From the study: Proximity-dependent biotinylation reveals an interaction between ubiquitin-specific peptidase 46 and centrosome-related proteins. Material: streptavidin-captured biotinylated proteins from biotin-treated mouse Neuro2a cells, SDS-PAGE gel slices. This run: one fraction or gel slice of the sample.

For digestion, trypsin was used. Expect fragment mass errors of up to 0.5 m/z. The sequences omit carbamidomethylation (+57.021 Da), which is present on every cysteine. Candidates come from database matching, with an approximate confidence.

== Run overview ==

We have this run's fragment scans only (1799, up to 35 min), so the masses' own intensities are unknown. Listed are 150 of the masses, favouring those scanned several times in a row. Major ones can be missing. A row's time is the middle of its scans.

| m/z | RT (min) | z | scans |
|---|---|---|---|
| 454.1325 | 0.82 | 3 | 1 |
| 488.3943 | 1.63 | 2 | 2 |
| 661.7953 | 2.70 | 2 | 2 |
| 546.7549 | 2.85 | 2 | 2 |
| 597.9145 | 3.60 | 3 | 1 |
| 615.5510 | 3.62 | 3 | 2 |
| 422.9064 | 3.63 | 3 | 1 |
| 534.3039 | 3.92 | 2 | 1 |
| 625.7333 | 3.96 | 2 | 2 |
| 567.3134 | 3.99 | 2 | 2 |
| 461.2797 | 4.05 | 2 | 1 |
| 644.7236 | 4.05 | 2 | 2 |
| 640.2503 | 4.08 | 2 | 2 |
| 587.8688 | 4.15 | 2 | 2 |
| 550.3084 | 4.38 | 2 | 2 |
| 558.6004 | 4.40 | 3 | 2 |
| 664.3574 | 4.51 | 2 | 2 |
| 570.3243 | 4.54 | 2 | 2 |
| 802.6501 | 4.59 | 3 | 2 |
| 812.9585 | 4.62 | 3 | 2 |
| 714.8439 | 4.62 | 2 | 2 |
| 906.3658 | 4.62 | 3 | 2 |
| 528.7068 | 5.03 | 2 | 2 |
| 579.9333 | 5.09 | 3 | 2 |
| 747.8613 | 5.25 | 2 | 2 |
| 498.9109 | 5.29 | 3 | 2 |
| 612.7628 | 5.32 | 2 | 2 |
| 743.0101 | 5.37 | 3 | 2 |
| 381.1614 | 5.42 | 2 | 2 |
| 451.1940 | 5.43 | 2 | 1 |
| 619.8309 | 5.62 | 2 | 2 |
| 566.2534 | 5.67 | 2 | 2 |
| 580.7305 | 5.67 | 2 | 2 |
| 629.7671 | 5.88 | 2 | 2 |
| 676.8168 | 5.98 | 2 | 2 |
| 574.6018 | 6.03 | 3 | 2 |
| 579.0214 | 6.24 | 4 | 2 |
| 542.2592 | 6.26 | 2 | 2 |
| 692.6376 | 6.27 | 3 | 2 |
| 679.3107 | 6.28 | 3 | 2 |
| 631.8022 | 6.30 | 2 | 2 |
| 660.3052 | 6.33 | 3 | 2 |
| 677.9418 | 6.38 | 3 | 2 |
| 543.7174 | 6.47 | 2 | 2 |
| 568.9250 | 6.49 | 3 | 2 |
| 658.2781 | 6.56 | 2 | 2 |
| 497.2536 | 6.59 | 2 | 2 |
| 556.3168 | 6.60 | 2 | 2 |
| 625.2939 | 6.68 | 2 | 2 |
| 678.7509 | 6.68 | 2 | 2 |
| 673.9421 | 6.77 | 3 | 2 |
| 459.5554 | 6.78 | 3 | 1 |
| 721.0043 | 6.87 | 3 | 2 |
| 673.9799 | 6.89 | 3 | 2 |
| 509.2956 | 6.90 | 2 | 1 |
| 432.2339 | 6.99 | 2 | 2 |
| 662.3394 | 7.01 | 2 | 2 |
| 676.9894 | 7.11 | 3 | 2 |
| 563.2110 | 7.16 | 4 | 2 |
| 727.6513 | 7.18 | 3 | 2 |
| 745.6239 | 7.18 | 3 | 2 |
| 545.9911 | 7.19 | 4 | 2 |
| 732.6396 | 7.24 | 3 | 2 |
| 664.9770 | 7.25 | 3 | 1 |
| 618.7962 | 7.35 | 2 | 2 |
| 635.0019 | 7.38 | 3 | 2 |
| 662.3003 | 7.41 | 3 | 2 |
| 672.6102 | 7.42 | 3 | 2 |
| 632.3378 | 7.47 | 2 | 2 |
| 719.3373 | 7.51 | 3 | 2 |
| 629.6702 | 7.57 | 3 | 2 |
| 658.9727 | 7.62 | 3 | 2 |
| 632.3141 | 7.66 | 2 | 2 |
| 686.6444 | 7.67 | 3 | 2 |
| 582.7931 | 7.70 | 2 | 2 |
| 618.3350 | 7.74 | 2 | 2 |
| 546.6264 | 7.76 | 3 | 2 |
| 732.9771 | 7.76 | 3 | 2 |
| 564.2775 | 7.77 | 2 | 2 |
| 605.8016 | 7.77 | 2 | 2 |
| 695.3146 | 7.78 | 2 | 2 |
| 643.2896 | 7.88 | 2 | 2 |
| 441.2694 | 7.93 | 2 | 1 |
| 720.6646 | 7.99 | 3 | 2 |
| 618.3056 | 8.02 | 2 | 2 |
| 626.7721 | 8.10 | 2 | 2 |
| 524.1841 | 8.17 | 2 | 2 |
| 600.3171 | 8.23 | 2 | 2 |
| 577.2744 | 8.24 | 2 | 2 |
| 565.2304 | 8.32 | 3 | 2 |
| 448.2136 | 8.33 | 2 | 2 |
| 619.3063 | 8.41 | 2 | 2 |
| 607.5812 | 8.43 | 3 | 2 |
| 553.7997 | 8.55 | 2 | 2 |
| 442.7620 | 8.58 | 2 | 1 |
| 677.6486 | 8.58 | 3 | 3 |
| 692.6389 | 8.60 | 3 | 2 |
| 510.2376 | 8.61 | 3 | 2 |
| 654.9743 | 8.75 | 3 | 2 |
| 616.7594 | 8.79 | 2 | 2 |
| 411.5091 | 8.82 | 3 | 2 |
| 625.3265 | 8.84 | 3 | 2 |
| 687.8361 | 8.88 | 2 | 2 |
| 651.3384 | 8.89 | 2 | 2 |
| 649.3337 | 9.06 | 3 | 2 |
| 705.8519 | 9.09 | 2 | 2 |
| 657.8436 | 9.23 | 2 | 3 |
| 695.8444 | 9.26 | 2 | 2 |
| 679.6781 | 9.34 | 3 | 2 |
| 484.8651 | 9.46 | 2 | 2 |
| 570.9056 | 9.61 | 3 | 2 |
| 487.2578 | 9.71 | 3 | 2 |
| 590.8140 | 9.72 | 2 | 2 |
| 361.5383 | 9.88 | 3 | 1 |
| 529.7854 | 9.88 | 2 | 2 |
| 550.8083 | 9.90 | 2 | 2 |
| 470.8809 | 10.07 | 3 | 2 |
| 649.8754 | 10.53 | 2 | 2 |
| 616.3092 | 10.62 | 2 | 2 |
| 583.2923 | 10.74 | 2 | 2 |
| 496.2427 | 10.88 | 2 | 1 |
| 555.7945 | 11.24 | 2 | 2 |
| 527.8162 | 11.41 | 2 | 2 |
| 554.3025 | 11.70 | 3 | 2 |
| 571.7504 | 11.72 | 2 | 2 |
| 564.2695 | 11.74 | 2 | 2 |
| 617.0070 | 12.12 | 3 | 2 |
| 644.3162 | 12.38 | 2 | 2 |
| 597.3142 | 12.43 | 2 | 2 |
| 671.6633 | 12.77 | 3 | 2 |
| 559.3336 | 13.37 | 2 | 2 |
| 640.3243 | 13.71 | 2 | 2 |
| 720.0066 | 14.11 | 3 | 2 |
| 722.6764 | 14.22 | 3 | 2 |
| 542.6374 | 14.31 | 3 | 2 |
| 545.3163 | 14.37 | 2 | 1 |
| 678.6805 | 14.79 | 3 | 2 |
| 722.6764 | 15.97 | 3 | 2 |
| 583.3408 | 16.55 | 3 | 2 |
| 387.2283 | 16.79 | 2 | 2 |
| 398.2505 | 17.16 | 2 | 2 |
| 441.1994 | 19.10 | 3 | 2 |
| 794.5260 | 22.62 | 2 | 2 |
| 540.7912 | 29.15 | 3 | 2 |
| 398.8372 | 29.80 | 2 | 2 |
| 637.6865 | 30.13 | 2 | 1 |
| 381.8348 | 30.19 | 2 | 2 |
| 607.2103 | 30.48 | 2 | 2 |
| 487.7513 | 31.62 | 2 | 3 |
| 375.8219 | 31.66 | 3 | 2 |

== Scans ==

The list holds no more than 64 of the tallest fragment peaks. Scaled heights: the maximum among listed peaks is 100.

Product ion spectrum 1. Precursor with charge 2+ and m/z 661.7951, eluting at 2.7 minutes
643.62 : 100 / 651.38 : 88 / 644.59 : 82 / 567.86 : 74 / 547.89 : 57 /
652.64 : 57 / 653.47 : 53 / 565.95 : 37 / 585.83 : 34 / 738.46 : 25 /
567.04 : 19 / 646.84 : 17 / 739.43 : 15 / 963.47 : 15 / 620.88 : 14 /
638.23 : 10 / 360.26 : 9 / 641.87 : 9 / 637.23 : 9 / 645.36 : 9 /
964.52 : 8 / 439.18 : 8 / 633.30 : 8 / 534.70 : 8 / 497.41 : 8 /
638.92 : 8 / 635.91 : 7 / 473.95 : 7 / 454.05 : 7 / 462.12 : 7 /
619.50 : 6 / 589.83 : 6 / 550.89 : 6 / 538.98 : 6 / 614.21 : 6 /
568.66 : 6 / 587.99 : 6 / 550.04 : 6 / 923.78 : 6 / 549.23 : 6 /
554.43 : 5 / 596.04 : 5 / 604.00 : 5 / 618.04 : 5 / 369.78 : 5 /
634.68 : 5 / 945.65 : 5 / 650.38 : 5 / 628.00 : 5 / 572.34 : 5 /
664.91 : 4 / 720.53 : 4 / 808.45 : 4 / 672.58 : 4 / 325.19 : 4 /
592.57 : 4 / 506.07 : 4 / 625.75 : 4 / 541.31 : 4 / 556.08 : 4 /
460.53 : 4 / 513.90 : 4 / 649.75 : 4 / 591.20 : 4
Peaks accounted for: y3+ at 360.26, y4+ at 497.41, y5+ at 554.43, y6+ at 651.38, y7+ at 738.46, y7++ at 369.78, b11+ at 963.47, y6-H2O+ at 633.30, b6-H2O+ at 439.18, b10-H2O+ at 808.45, prec-H2O++ at 652.64, y7+ 13C at 739.43, b11+ 13C at 964.52
Assignment: [-17.0265]-QGSGSGQSPGHGQR (99%)

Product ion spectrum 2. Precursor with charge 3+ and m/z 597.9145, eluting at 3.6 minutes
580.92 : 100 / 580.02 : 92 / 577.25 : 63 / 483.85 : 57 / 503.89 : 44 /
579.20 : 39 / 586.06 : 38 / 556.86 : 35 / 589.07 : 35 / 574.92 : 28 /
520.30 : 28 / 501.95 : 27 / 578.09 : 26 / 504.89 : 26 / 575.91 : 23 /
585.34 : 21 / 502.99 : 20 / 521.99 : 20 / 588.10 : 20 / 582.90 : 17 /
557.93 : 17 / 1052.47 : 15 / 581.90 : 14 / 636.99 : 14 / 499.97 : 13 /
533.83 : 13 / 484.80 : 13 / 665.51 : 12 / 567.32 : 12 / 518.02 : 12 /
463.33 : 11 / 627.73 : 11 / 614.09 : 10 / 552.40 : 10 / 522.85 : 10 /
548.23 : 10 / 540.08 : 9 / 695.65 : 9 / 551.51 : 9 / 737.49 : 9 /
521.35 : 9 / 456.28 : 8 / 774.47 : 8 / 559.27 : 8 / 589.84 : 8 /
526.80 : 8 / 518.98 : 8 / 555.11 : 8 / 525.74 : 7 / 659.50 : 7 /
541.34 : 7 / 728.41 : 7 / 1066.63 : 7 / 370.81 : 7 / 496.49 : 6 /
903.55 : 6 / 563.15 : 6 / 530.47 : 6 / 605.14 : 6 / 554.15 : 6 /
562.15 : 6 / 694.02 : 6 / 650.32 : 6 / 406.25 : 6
Peaks accounted for: y4+ at 406.25, y5+ at 463.33, y6+ at 520.30, y7+ at 577.25, y8++ at 370.81, y11++ at 456.28, y12++ at 499.97, y14++ at 556.86, y15++ at 585.34, y16++ at 614.09, y17++ at 695.65, b15+ at 1052.47, b15++ at 526.80, b17++ at 636.99, b18++ at 665.51, b19++ at 694.02, y7-H2O+ at 559.27, b17-H2O++ at 627.73, b20-H2O++ at 728.41, b20++ or b10+ at 737.49, y6+ 13C at 521.35, y7+ 13C at 578.09
Assignment: GGSGGSYGGGGSGGGYGGGSGSR (99%)

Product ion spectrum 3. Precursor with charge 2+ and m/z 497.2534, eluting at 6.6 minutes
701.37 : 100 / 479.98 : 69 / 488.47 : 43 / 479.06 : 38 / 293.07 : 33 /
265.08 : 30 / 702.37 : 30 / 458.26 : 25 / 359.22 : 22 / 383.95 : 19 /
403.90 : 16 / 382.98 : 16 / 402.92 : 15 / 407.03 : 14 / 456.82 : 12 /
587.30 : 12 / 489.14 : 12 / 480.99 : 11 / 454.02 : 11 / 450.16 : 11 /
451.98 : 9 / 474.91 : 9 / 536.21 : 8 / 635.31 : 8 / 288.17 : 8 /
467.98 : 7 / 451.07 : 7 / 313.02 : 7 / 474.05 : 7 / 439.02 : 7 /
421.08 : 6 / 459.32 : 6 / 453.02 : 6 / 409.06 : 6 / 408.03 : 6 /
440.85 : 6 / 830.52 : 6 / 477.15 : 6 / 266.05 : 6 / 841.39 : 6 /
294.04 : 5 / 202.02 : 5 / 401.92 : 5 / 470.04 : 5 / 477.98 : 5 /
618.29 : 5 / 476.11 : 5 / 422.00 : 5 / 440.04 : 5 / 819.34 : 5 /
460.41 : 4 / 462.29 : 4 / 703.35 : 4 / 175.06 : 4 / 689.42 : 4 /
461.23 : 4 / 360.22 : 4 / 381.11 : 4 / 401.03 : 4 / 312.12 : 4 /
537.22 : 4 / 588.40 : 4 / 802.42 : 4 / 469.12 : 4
Peaks accounted for: y1+ at 175.06, y2+ at 288.17, y3+ at 359.22, y4+ at 458.26, y5+ at 587.30, y6+ at 701.37, b2+ at 293.07, b3+ at 407.03, b4+ at 536.21, b5+ at 635.31, b7+ at 819.34, b5-NH3+ at 618.29, b7-NH3+ at 802.42, a2+ at 265.08, prec-H2O++ at 488.47, y3+ 13C at 360.22, y4+ 13C at 459.32, b4+ 13C at 537.22, y5+ 13C at 588.40, y6+ 13C at 702.37
Assignment: YENEVALR (99%)

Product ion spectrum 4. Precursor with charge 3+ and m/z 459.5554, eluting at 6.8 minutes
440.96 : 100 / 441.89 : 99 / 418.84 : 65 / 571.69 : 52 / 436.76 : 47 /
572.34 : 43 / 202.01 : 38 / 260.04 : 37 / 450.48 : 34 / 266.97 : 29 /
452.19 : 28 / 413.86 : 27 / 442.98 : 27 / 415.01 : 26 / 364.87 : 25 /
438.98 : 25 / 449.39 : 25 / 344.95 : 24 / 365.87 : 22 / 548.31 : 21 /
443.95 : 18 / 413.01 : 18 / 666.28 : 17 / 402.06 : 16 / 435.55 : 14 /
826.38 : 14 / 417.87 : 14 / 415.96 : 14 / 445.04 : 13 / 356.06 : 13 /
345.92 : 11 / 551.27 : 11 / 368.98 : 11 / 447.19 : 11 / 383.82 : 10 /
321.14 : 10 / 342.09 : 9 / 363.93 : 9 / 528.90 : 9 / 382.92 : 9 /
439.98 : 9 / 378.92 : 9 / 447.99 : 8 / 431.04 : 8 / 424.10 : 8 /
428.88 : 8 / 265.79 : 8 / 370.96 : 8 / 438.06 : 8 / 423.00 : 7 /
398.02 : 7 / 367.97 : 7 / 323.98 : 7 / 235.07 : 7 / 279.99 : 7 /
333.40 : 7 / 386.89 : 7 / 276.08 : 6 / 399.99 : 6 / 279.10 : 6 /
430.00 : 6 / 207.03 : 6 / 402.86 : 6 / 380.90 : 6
Peaks accounted for: y3+ at 321.14, y4+ at 452.19, y5+ at 551.27, y5++ at 276.08, y6+ at 666.28, y8++ at 450.48, b6+ at 548.31, b7++ at 356.06, b8+ at 826.38, b8++ at 413.86, b10++ at 528.90, b11++ at 572.34, b6-H2O++ at 265.79
Assignment: KAYGGAYDVMSSK (98%)

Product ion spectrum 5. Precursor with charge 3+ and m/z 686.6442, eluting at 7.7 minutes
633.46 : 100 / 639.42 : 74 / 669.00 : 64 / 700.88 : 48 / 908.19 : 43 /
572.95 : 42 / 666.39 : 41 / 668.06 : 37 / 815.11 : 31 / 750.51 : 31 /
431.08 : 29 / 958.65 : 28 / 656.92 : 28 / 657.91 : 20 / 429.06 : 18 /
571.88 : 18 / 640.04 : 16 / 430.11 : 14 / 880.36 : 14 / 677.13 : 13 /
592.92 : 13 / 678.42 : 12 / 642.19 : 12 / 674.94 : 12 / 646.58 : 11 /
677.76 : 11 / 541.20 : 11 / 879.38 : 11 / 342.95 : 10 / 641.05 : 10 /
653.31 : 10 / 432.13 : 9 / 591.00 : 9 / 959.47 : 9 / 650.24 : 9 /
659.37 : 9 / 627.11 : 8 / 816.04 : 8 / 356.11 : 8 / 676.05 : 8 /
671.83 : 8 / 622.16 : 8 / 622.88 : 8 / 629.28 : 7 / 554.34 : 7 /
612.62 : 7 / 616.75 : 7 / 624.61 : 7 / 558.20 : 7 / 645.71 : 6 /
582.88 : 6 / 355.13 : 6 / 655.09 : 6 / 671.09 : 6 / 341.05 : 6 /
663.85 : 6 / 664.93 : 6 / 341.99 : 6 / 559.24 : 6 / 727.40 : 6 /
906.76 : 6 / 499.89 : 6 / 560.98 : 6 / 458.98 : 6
Peaks accounted for: y13++ at 700.88, y14++ at 750.51, y15++ at 815.11, y16++ at 879.38, y17++ at 908.19, y18++ at 958.65, y18+++ at 639.42, b6-H2O+ at 541.20, b8-H2O+ at 727.40
Assignment: AATGEEVSAEDLGGADLHCR (90%)

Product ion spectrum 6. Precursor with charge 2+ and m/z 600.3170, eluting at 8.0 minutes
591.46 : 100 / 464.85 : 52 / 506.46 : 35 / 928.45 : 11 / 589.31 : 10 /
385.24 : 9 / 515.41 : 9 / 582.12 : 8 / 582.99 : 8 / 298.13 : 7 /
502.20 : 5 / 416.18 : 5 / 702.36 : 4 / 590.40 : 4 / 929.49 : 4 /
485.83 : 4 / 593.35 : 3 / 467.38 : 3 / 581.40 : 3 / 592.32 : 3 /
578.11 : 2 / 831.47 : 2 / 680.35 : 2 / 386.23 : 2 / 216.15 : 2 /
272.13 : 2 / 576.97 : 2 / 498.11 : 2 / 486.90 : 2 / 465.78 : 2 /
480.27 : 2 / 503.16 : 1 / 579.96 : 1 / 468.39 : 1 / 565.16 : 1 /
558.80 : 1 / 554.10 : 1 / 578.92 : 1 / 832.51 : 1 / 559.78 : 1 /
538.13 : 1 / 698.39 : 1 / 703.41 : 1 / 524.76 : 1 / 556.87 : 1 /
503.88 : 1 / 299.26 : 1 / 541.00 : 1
Peaks accounted for: y4+ at 502.20, y5+ at 589.31, y6+ at 702.36, y7+ at 831.47, y7++ at 416.18, y8+ at 928.45, y8++ at 464.85, y9++ at 515.41, b3+ at 272.13, b7+ at 698.39, y9-H2O++ at 506.46, b6-H2O+ at 593.35, b7-H2O+ at 680.35, prec-H2O++ at 591.46, y4+ 13C at 503.16, y5+ 13C at 590.40, y6+ 13C at 703.41, y7+ 13C at 832.51, y8+ 13C at 929.49
Assignment: LGTPELSPTER (99%)

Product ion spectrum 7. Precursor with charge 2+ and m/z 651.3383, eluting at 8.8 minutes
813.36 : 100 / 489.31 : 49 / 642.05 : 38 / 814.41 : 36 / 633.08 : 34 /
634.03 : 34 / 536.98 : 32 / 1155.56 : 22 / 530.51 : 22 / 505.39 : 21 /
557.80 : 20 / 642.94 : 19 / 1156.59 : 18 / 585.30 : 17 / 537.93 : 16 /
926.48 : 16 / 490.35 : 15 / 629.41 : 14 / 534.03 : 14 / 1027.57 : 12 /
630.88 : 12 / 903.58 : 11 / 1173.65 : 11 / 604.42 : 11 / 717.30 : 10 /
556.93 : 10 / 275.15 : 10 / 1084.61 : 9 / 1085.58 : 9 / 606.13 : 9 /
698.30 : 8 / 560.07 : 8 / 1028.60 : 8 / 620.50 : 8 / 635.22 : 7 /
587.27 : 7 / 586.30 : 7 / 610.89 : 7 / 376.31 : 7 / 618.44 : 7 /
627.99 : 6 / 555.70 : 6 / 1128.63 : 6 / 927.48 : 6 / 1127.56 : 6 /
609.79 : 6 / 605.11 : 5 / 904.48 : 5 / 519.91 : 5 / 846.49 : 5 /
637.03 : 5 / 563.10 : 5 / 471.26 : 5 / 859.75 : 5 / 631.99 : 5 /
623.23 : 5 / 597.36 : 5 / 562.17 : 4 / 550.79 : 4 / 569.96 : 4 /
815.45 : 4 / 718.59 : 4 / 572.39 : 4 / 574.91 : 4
Peaks accounted for: y3+ at 275.15, y4+ at 376.31, y5+ at 489.31, y6+ at 604.42, y7+ at 717.30, y8+ at 846.49, y9+ at 903.58, y10++ at 530.51, b5+ at 585.30, b6+ at 698.30, b7+ at 813.36, b8+ at 926.48, b9+ at 1027.57, b10+ at 1084.61, b11+ at 1155.56, y5-H2O+ at 471.26, y6-NH3+ at 587.27, a11+ at 1127.56, prec-H2O++ at 642.05, y5+ 13C at 490.35, b7+ 13C at 814.41, y9+ 13C at 904.48, b8+ 13C at 927.48, b9+ 13C at 1028.60, b11+ 13C at 1156.59
Assignment: [+42.0106]-AERGELDLTGAK (99%)

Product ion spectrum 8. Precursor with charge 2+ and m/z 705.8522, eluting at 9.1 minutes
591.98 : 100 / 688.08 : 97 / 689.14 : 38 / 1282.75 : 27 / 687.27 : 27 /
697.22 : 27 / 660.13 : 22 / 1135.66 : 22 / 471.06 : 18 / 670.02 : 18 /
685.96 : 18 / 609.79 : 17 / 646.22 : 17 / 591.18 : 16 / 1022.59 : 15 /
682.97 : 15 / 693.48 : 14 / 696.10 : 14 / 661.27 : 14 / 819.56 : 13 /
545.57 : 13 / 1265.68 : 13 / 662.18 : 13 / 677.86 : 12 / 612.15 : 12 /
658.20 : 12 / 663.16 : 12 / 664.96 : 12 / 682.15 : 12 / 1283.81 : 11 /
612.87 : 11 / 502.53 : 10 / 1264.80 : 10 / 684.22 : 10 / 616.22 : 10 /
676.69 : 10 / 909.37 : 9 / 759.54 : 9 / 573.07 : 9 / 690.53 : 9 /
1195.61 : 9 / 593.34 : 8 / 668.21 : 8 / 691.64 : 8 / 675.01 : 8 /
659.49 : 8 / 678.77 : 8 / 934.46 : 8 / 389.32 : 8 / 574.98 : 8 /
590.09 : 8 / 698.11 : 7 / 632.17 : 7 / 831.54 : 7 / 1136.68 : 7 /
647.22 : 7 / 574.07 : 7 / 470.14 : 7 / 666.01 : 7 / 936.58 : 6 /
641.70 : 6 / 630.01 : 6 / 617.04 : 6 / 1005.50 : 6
Peaks accounted for: y3+ at 389.32, y4+ at 502.53, y7+ at 819.56, y8+ at 934.46, y10+ at 1195.61, y11+ at 1282.75, b8+ at 909.37, b9+ at 1022.59, b10+ at 1135.66, y11-NH3+ at 1265.68, b9-NH3+ at 1005.50, prec-H2O++ at 697.22, b10+ 13C at 1136.68, y11+ 13C at 1283.81
Assignment: KSFNDDAMLIEK (98%)

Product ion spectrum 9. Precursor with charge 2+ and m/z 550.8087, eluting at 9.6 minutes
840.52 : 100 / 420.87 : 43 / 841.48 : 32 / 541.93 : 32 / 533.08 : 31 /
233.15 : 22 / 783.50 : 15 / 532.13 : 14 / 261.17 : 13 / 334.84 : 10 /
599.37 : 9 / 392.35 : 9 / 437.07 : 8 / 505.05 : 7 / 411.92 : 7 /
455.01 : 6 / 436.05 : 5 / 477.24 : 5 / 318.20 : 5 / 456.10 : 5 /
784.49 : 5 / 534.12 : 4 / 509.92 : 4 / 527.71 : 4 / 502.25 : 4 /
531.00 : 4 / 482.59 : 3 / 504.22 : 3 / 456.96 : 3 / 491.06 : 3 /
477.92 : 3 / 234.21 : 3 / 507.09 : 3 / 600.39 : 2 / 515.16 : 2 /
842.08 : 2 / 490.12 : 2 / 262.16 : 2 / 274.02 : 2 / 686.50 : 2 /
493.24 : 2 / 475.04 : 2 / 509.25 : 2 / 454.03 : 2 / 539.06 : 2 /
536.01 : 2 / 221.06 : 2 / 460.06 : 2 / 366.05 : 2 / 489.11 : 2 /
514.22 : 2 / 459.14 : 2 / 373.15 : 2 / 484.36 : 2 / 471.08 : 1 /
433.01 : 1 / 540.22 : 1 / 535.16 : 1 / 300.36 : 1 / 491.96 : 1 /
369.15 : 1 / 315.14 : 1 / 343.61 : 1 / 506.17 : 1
Peaks accounted for: y7+ at 783.50, y7++ at 392.35, y8+ at 840.52, y8++ at 420.87, y9++ at 477.24, b2+ at 261.17, b3+ at 318.20, y6-H2O++ at 334.84, a2+ at 233.15, y5+ or b6+ at 599.37, prec-H2O++ at 541.93, y7+ 13C at 784.49, y8+ 13C at 841.48
Assignment: FIGPSPEVVR (99%)

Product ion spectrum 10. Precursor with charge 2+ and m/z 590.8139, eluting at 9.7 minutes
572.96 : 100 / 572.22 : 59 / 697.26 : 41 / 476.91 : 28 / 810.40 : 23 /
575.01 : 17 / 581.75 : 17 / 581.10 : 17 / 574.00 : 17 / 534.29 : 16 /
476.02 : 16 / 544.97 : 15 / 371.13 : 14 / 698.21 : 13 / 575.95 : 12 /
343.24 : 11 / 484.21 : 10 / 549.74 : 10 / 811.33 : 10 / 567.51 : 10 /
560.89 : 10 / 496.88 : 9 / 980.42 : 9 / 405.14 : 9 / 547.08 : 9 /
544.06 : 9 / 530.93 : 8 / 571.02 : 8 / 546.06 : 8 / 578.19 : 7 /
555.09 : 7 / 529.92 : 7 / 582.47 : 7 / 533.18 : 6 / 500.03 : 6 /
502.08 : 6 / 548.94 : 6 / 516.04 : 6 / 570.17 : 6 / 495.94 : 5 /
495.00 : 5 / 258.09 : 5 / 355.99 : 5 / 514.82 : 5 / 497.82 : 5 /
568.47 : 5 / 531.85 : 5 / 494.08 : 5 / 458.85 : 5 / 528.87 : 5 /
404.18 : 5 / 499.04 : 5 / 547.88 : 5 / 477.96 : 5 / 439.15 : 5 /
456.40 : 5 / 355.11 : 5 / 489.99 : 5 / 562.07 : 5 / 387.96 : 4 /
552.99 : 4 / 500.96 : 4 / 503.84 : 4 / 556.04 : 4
Peaks accounted for: y3+ at 405.14, y5+ at 697.26, y6+ at 810.40, y8+ at 980.42, b4+ at 371.13, b5+ at 484.21, a4+ at 343.24, y4+ or y9++ at 534.29, prec-H2O++ at 581.75, y5+ 13C at 698.21, y6+ 13C at 811.33
Assignment: ISGLIYEETR (99%)

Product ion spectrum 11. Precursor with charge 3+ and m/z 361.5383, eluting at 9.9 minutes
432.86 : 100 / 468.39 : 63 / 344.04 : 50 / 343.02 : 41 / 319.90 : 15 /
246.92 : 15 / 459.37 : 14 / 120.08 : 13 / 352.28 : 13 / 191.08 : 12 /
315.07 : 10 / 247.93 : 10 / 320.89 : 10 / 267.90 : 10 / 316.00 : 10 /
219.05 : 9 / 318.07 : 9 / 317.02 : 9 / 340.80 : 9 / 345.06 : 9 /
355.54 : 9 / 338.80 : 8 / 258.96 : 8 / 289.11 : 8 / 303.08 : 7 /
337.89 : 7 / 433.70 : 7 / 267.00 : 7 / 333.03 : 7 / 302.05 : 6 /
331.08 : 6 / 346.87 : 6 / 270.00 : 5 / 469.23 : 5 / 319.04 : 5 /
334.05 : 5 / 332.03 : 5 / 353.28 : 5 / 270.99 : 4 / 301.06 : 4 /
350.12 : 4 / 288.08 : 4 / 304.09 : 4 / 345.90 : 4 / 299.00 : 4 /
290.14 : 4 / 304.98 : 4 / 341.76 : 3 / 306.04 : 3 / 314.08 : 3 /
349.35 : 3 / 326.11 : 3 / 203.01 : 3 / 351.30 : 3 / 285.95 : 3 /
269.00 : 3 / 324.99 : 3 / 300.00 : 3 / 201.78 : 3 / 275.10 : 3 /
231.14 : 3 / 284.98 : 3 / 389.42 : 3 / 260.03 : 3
Peaks accounted for: y7++ at 432.86, y8++ at 468.39, b2+ at 219.05, a2+ at 191.08, prec-H2O+++ at 355.54, imm F at 120.08
Assignment: FASFIDKVR (90%)

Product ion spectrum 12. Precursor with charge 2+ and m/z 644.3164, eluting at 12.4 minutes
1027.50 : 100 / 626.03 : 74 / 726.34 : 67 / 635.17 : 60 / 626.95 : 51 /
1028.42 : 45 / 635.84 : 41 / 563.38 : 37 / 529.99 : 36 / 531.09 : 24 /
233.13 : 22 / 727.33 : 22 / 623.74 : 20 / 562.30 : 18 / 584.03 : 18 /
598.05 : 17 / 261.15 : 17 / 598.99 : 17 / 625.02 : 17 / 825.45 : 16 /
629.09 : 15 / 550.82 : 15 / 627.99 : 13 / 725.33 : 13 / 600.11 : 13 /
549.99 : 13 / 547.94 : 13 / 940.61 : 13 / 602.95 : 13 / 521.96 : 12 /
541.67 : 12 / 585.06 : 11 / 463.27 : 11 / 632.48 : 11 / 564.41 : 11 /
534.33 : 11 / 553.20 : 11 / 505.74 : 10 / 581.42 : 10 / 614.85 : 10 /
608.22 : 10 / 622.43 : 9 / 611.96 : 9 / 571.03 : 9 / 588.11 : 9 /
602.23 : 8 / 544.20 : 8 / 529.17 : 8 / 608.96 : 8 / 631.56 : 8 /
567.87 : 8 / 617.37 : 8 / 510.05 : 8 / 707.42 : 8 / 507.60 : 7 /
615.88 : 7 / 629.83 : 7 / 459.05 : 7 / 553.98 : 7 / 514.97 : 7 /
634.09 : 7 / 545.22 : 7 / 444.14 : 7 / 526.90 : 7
Peaks accounted for: y5+ at 563.38, y6+ at 726.34, y7+ at 825.45, y9+ at 1027.50, y10++ at 571.03, b2+ at 261.15, b4+ at 463.27, b5+ at 562.30, b6+ at 725.33, b5-H2O+ at 544.20, b6-H2O+ at 707.42, a2+ at 233.13, a5+ at 534.33, prec-H2O++ at 635.17, y5+ 13C at 564.41, y6+ 13C at 727.33, y9+ 13C at 1028.42
Assignment: FLSDVYPDGFK (99%)

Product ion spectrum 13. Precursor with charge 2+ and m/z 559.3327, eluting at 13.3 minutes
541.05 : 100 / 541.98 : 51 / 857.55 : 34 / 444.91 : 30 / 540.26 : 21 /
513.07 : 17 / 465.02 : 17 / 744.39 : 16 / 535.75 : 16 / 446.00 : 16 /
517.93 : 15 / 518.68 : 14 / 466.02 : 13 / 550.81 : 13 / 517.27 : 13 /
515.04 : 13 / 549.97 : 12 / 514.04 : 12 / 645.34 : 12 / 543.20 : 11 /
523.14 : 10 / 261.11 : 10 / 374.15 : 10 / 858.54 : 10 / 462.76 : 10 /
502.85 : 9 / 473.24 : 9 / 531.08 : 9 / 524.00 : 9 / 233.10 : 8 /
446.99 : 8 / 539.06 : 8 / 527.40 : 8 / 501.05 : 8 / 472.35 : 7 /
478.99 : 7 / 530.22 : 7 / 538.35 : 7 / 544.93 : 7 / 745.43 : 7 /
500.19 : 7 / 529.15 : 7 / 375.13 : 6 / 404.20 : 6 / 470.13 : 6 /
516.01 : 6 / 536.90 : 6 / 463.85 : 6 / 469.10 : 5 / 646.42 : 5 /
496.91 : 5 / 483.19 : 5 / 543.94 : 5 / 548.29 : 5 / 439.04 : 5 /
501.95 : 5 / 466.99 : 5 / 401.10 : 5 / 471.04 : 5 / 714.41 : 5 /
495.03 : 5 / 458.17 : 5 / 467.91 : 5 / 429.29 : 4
Peaks accounted for: y3+ at 404.20, y4+ at 517.27, y5+ at 645.34, y6+ at 744.39, y7+ at 857.55, y7++ at 429.29, y8++ at 502.85, b2+ at 261.11, b3+ at 374.15, b4+ at 473.24, b6+ at 714.41, a2+ at 233.10, y5+ 13C at 646.42, y6+ 13C at 745.43, y7+ 13C at 858.54
Assignment: LFLVQLQEK (98%)

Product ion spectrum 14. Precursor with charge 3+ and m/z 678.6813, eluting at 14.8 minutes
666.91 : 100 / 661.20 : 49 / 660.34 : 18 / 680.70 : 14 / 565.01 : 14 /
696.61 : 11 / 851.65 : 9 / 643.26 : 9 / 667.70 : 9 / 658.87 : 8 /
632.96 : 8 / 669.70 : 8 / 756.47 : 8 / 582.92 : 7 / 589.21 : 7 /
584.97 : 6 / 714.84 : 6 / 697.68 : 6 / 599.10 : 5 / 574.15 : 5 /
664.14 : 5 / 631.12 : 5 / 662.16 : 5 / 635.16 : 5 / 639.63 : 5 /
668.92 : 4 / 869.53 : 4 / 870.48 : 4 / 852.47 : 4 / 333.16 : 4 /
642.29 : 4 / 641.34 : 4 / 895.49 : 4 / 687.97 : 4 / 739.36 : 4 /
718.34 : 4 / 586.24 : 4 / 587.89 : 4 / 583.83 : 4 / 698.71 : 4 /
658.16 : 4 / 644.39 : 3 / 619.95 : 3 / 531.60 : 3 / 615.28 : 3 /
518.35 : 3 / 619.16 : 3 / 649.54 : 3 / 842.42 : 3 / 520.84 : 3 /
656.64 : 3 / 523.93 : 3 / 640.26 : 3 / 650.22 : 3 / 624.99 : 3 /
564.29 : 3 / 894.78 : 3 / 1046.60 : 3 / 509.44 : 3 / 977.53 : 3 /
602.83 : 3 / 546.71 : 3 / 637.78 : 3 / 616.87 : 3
Peaks accounted for: y2+ at 333.16, y4+ at 518.35, y5+ at 589.21, y6+ at 718.34, y9+ at 977.53, y13++ at 696.61, b5+ at 643.26, b6+ at 756.47, b7+ at 869.53, b12++ at 658.87, b16++ at 851.65, b5+ 13C at 644.39
Assignment: INTQWLLTSGTTEANAWK (90%)

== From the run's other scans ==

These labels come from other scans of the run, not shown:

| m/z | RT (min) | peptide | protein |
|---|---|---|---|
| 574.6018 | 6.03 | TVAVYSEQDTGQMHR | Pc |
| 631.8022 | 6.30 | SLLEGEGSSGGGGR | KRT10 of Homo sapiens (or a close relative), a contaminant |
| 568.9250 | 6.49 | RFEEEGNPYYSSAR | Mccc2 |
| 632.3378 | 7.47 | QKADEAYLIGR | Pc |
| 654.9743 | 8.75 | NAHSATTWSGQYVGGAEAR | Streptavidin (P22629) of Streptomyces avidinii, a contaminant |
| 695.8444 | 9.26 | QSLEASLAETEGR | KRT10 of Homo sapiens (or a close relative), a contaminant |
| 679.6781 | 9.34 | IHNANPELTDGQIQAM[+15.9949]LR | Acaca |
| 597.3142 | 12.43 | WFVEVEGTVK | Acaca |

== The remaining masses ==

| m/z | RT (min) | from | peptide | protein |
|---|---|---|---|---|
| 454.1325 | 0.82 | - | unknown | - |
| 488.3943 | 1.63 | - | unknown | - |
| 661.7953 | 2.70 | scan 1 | [-17.0265]-QGSGSGQSPGHGQR | HRNR of Homo sapiens, a contaminant |
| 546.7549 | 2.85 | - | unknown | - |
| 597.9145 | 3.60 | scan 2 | GGSGGSYGGGGSGGGYGGGSGSR | KRT9 of Homo sapiens (or a close relative), a contaminant |
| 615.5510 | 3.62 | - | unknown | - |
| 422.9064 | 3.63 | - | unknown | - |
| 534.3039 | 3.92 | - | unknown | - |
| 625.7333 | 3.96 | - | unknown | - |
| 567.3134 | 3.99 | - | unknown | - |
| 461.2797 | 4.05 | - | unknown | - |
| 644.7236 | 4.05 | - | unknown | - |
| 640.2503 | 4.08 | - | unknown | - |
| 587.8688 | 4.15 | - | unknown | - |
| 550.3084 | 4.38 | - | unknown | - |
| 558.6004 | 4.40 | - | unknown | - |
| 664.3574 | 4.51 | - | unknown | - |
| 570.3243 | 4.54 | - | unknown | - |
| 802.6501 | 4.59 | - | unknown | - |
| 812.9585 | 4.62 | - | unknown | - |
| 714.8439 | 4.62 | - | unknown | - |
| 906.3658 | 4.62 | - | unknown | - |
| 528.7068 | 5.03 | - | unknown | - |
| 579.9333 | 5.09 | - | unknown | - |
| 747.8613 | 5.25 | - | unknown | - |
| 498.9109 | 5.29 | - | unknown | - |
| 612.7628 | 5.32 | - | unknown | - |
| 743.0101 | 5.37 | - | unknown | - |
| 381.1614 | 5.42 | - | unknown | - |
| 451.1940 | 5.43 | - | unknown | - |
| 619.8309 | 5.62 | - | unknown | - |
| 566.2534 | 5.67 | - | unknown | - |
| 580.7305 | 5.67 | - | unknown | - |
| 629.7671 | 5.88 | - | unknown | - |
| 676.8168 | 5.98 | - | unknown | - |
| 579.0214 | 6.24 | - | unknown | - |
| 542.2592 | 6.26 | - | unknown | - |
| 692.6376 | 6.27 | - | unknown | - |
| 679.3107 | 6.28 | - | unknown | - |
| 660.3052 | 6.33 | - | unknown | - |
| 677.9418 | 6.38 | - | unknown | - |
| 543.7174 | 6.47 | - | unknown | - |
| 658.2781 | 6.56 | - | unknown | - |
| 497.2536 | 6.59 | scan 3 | YENEVALR | KRT10 of Homo sapiens (or a close relative), a contaminant |
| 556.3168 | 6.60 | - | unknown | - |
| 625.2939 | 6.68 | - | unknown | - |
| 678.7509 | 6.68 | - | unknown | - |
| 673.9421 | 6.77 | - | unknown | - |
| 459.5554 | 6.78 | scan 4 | KAYGGAYDVMSSK | Pccb |
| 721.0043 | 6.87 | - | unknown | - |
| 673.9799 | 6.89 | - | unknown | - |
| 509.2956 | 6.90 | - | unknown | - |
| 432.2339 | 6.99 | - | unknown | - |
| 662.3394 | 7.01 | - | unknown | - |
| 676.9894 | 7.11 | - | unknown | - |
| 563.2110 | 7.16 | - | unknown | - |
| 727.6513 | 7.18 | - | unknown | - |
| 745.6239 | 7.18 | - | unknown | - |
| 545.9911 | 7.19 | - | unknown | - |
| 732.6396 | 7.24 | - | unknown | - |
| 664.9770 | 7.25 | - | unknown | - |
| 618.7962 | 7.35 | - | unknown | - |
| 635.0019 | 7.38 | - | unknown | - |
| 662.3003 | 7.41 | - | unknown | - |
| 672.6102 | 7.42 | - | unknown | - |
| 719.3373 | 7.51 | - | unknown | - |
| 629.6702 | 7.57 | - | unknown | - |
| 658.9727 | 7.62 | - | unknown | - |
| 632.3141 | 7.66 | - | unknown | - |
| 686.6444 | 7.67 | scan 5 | AATGEEVSAEDLGGADLHCR | Mccc2 |
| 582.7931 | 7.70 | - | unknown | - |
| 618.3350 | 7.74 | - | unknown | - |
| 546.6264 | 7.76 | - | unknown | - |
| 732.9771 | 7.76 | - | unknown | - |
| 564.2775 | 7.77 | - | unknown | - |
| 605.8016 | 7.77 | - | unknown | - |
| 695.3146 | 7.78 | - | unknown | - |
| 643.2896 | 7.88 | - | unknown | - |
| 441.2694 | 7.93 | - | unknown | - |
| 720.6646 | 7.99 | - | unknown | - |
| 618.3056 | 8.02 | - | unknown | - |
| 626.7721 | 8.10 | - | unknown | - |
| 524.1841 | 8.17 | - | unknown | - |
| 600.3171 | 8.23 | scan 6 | LGTPELSPTER | Acaca |
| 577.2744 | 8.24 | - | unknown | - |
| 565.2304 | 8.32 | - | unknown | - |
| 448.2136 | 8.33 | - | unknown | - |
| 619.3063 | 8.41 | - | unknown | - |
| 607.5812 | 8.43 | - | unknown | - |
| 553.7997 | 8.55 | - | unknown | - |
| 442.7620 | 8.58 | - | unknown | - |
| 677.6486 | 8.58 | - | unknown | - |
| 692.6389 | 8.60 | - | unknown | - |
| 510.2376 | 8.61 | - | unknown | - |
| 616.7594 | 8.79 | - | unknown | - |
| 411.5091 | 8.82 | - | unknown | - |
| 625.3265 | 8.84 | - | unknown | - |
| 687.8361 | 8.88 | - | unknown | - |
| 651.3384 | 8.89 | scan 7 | [+42.0106]-AERGELDLTGAK | Gtf2f2 |
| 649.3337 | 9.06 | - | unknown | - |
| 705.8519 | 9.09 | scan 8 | KSFNDDAMLIEK | Mccc1 |
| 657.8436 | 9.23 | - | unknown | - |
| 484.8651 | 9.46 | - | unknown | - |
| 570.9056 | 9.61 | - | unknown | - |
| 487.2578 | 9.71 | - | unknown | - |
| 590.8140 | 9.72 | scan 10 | ISGLIYEETR | H4c1 |
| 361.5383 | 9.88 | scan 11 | FASFIDKVR | KRT1 of Homo sapiens (or a close relative), a contaminant |
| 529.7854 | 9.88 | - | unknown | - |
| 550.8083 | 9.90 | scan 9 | FIGPSPEVVR | Pc |
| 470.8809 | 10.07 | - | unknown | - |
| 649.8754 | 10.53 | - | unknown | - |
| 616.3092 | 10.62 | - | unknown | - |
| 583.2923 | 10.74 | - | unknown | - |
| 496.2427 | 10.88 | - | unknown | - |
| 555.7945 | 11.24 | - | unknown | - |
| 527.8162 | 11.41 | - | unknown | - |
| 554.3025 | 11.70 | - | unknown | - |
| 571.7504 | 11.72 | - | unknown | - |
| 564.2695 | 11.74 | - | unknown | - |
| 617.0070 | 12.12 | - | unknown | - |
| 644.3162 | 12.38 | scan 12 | FLSDVYPDGFK | Pcca |
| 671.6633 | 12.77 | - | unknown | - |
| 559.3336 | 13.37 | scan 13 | LFLVQLQEK | Nudt21 |
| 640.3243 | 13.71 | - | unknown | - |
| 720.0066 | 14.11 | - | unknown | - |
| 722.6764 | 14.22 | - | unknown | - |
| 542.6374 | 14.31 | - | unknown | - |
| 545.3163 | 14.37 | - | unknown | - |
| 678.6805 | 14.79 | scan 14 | INTQWLLTSGTTEANAWK | Streptavidin (P22629) of Streptomyces avidinii, a contaminant |
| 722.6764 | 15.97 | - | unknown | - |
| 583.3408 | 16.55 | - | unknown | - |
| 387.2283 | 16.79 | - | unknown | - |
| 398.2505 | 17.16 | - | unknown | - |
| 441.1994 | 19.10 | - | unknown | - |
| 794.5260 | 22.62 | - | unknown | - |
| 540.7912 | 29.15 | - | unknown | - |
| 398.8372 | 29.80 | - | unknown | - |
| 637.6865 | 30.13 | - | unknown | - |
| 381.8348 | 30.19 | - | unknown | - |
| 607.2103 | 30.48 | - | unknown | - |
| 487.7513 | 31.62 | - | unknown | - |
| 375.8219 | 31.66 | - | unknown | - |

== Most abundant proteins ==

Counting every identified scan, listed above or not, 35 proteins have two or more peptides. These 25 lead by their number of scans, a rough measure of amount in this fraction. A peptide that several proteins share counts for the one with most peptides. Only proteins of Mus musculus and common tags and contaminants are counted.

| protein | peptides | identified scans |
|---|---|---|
| Keratin, type II cytoskeletal 1 (KRT1, P04264, Homo sapiens), a common contaminant | 21 | 25 |
| Keratin, type I cytoskeletal 10 (KRT10, P13645, Homo sapiens), a common contaminant | 16 | 22 |
| Keratin, type I cytoskeletal 9 (KRT9, P35527, Homo sapiens), a common contaminant | 14 | 16 |
| Acetyl-CoA carboxylase 1 (Acaca, Q5SWU9) | 13 | 16 |
| Keratin, type II cytoskeletal 2 epidermal (KRT2, P35908, Homo sapiens), a common contaminant | 13 | 16 |
| Pyruvate carboxylase, mitochondrial (Pc, Q05920) | 12 | 14 |
| Methylcrotonoyl-CoA carboxylase beta chain, mitochondrial (Mccc2, Q3ULD5) | 9 | 14 |
| Streptavidin (P22629, Streptomyces avidinii), a common contaminant | 5 | 13 |
| Propionyl-CoA carboxylase beta chain, mitochondrial (Pccb, Q99MN9) | 8 | 11 |
| Hornerin (HRNR, Q86YZ3, Homo sapiens), a common contaminant | 7 | 8 |
| Stomatin (Stom, P54116) | 5 | 6 |
| High mobility group protein B2 (Hmgb2, P30681) | 5 | 6 |
| Small ribosomal subunit protein eS4 (Rps4x, P62702) | 4 | 4 |
| Propionyl-CoA carboxylase alpha chain, mitochondrial (Pcca, Q91ZA3) | 3 | 4 |
| High mobility group protein B1 (Hmgb1, P63158) | 3 | 3 |
| Eukaryotic translation initiation factor 4E type 2 (Eif4e2, Q8BMB3) | 3 | 3 |
| General transcription factor IIF subunit 2 (Gtf2f2, Q8R0A0) | 3 | 3 |
| Small ribosomal subunit protein uS3 (Rps3, P62908) | 3 | 3 |
| Peptidyl-prolyl cis-trans isomerase FKBP3 (Fkbp3, Q62446) | 3 | 3 |
| Histone H4 (H4c1, P62806) | 2 | 3 |
| ADP/ATP translocase 1 (Slc25a4, P48962) | 2 | 3 |
| Methylcrotonoyl-CoA carboxylase subunit alpha, mitochondrial (Mccc1, Q99MR8) | 2 | 3 |
| Cleavage and polyadenylation specificity factor subunit 5 (Nudt21, Q9CQF3) | 2 | 3 |
| Protein NipSnap homolog 1 (Nipsnap1, O55125) | 2 | 2 |
| DnaJ homolog subfamily B member 6 (Dnajb6, O54946) | 2 | 2 |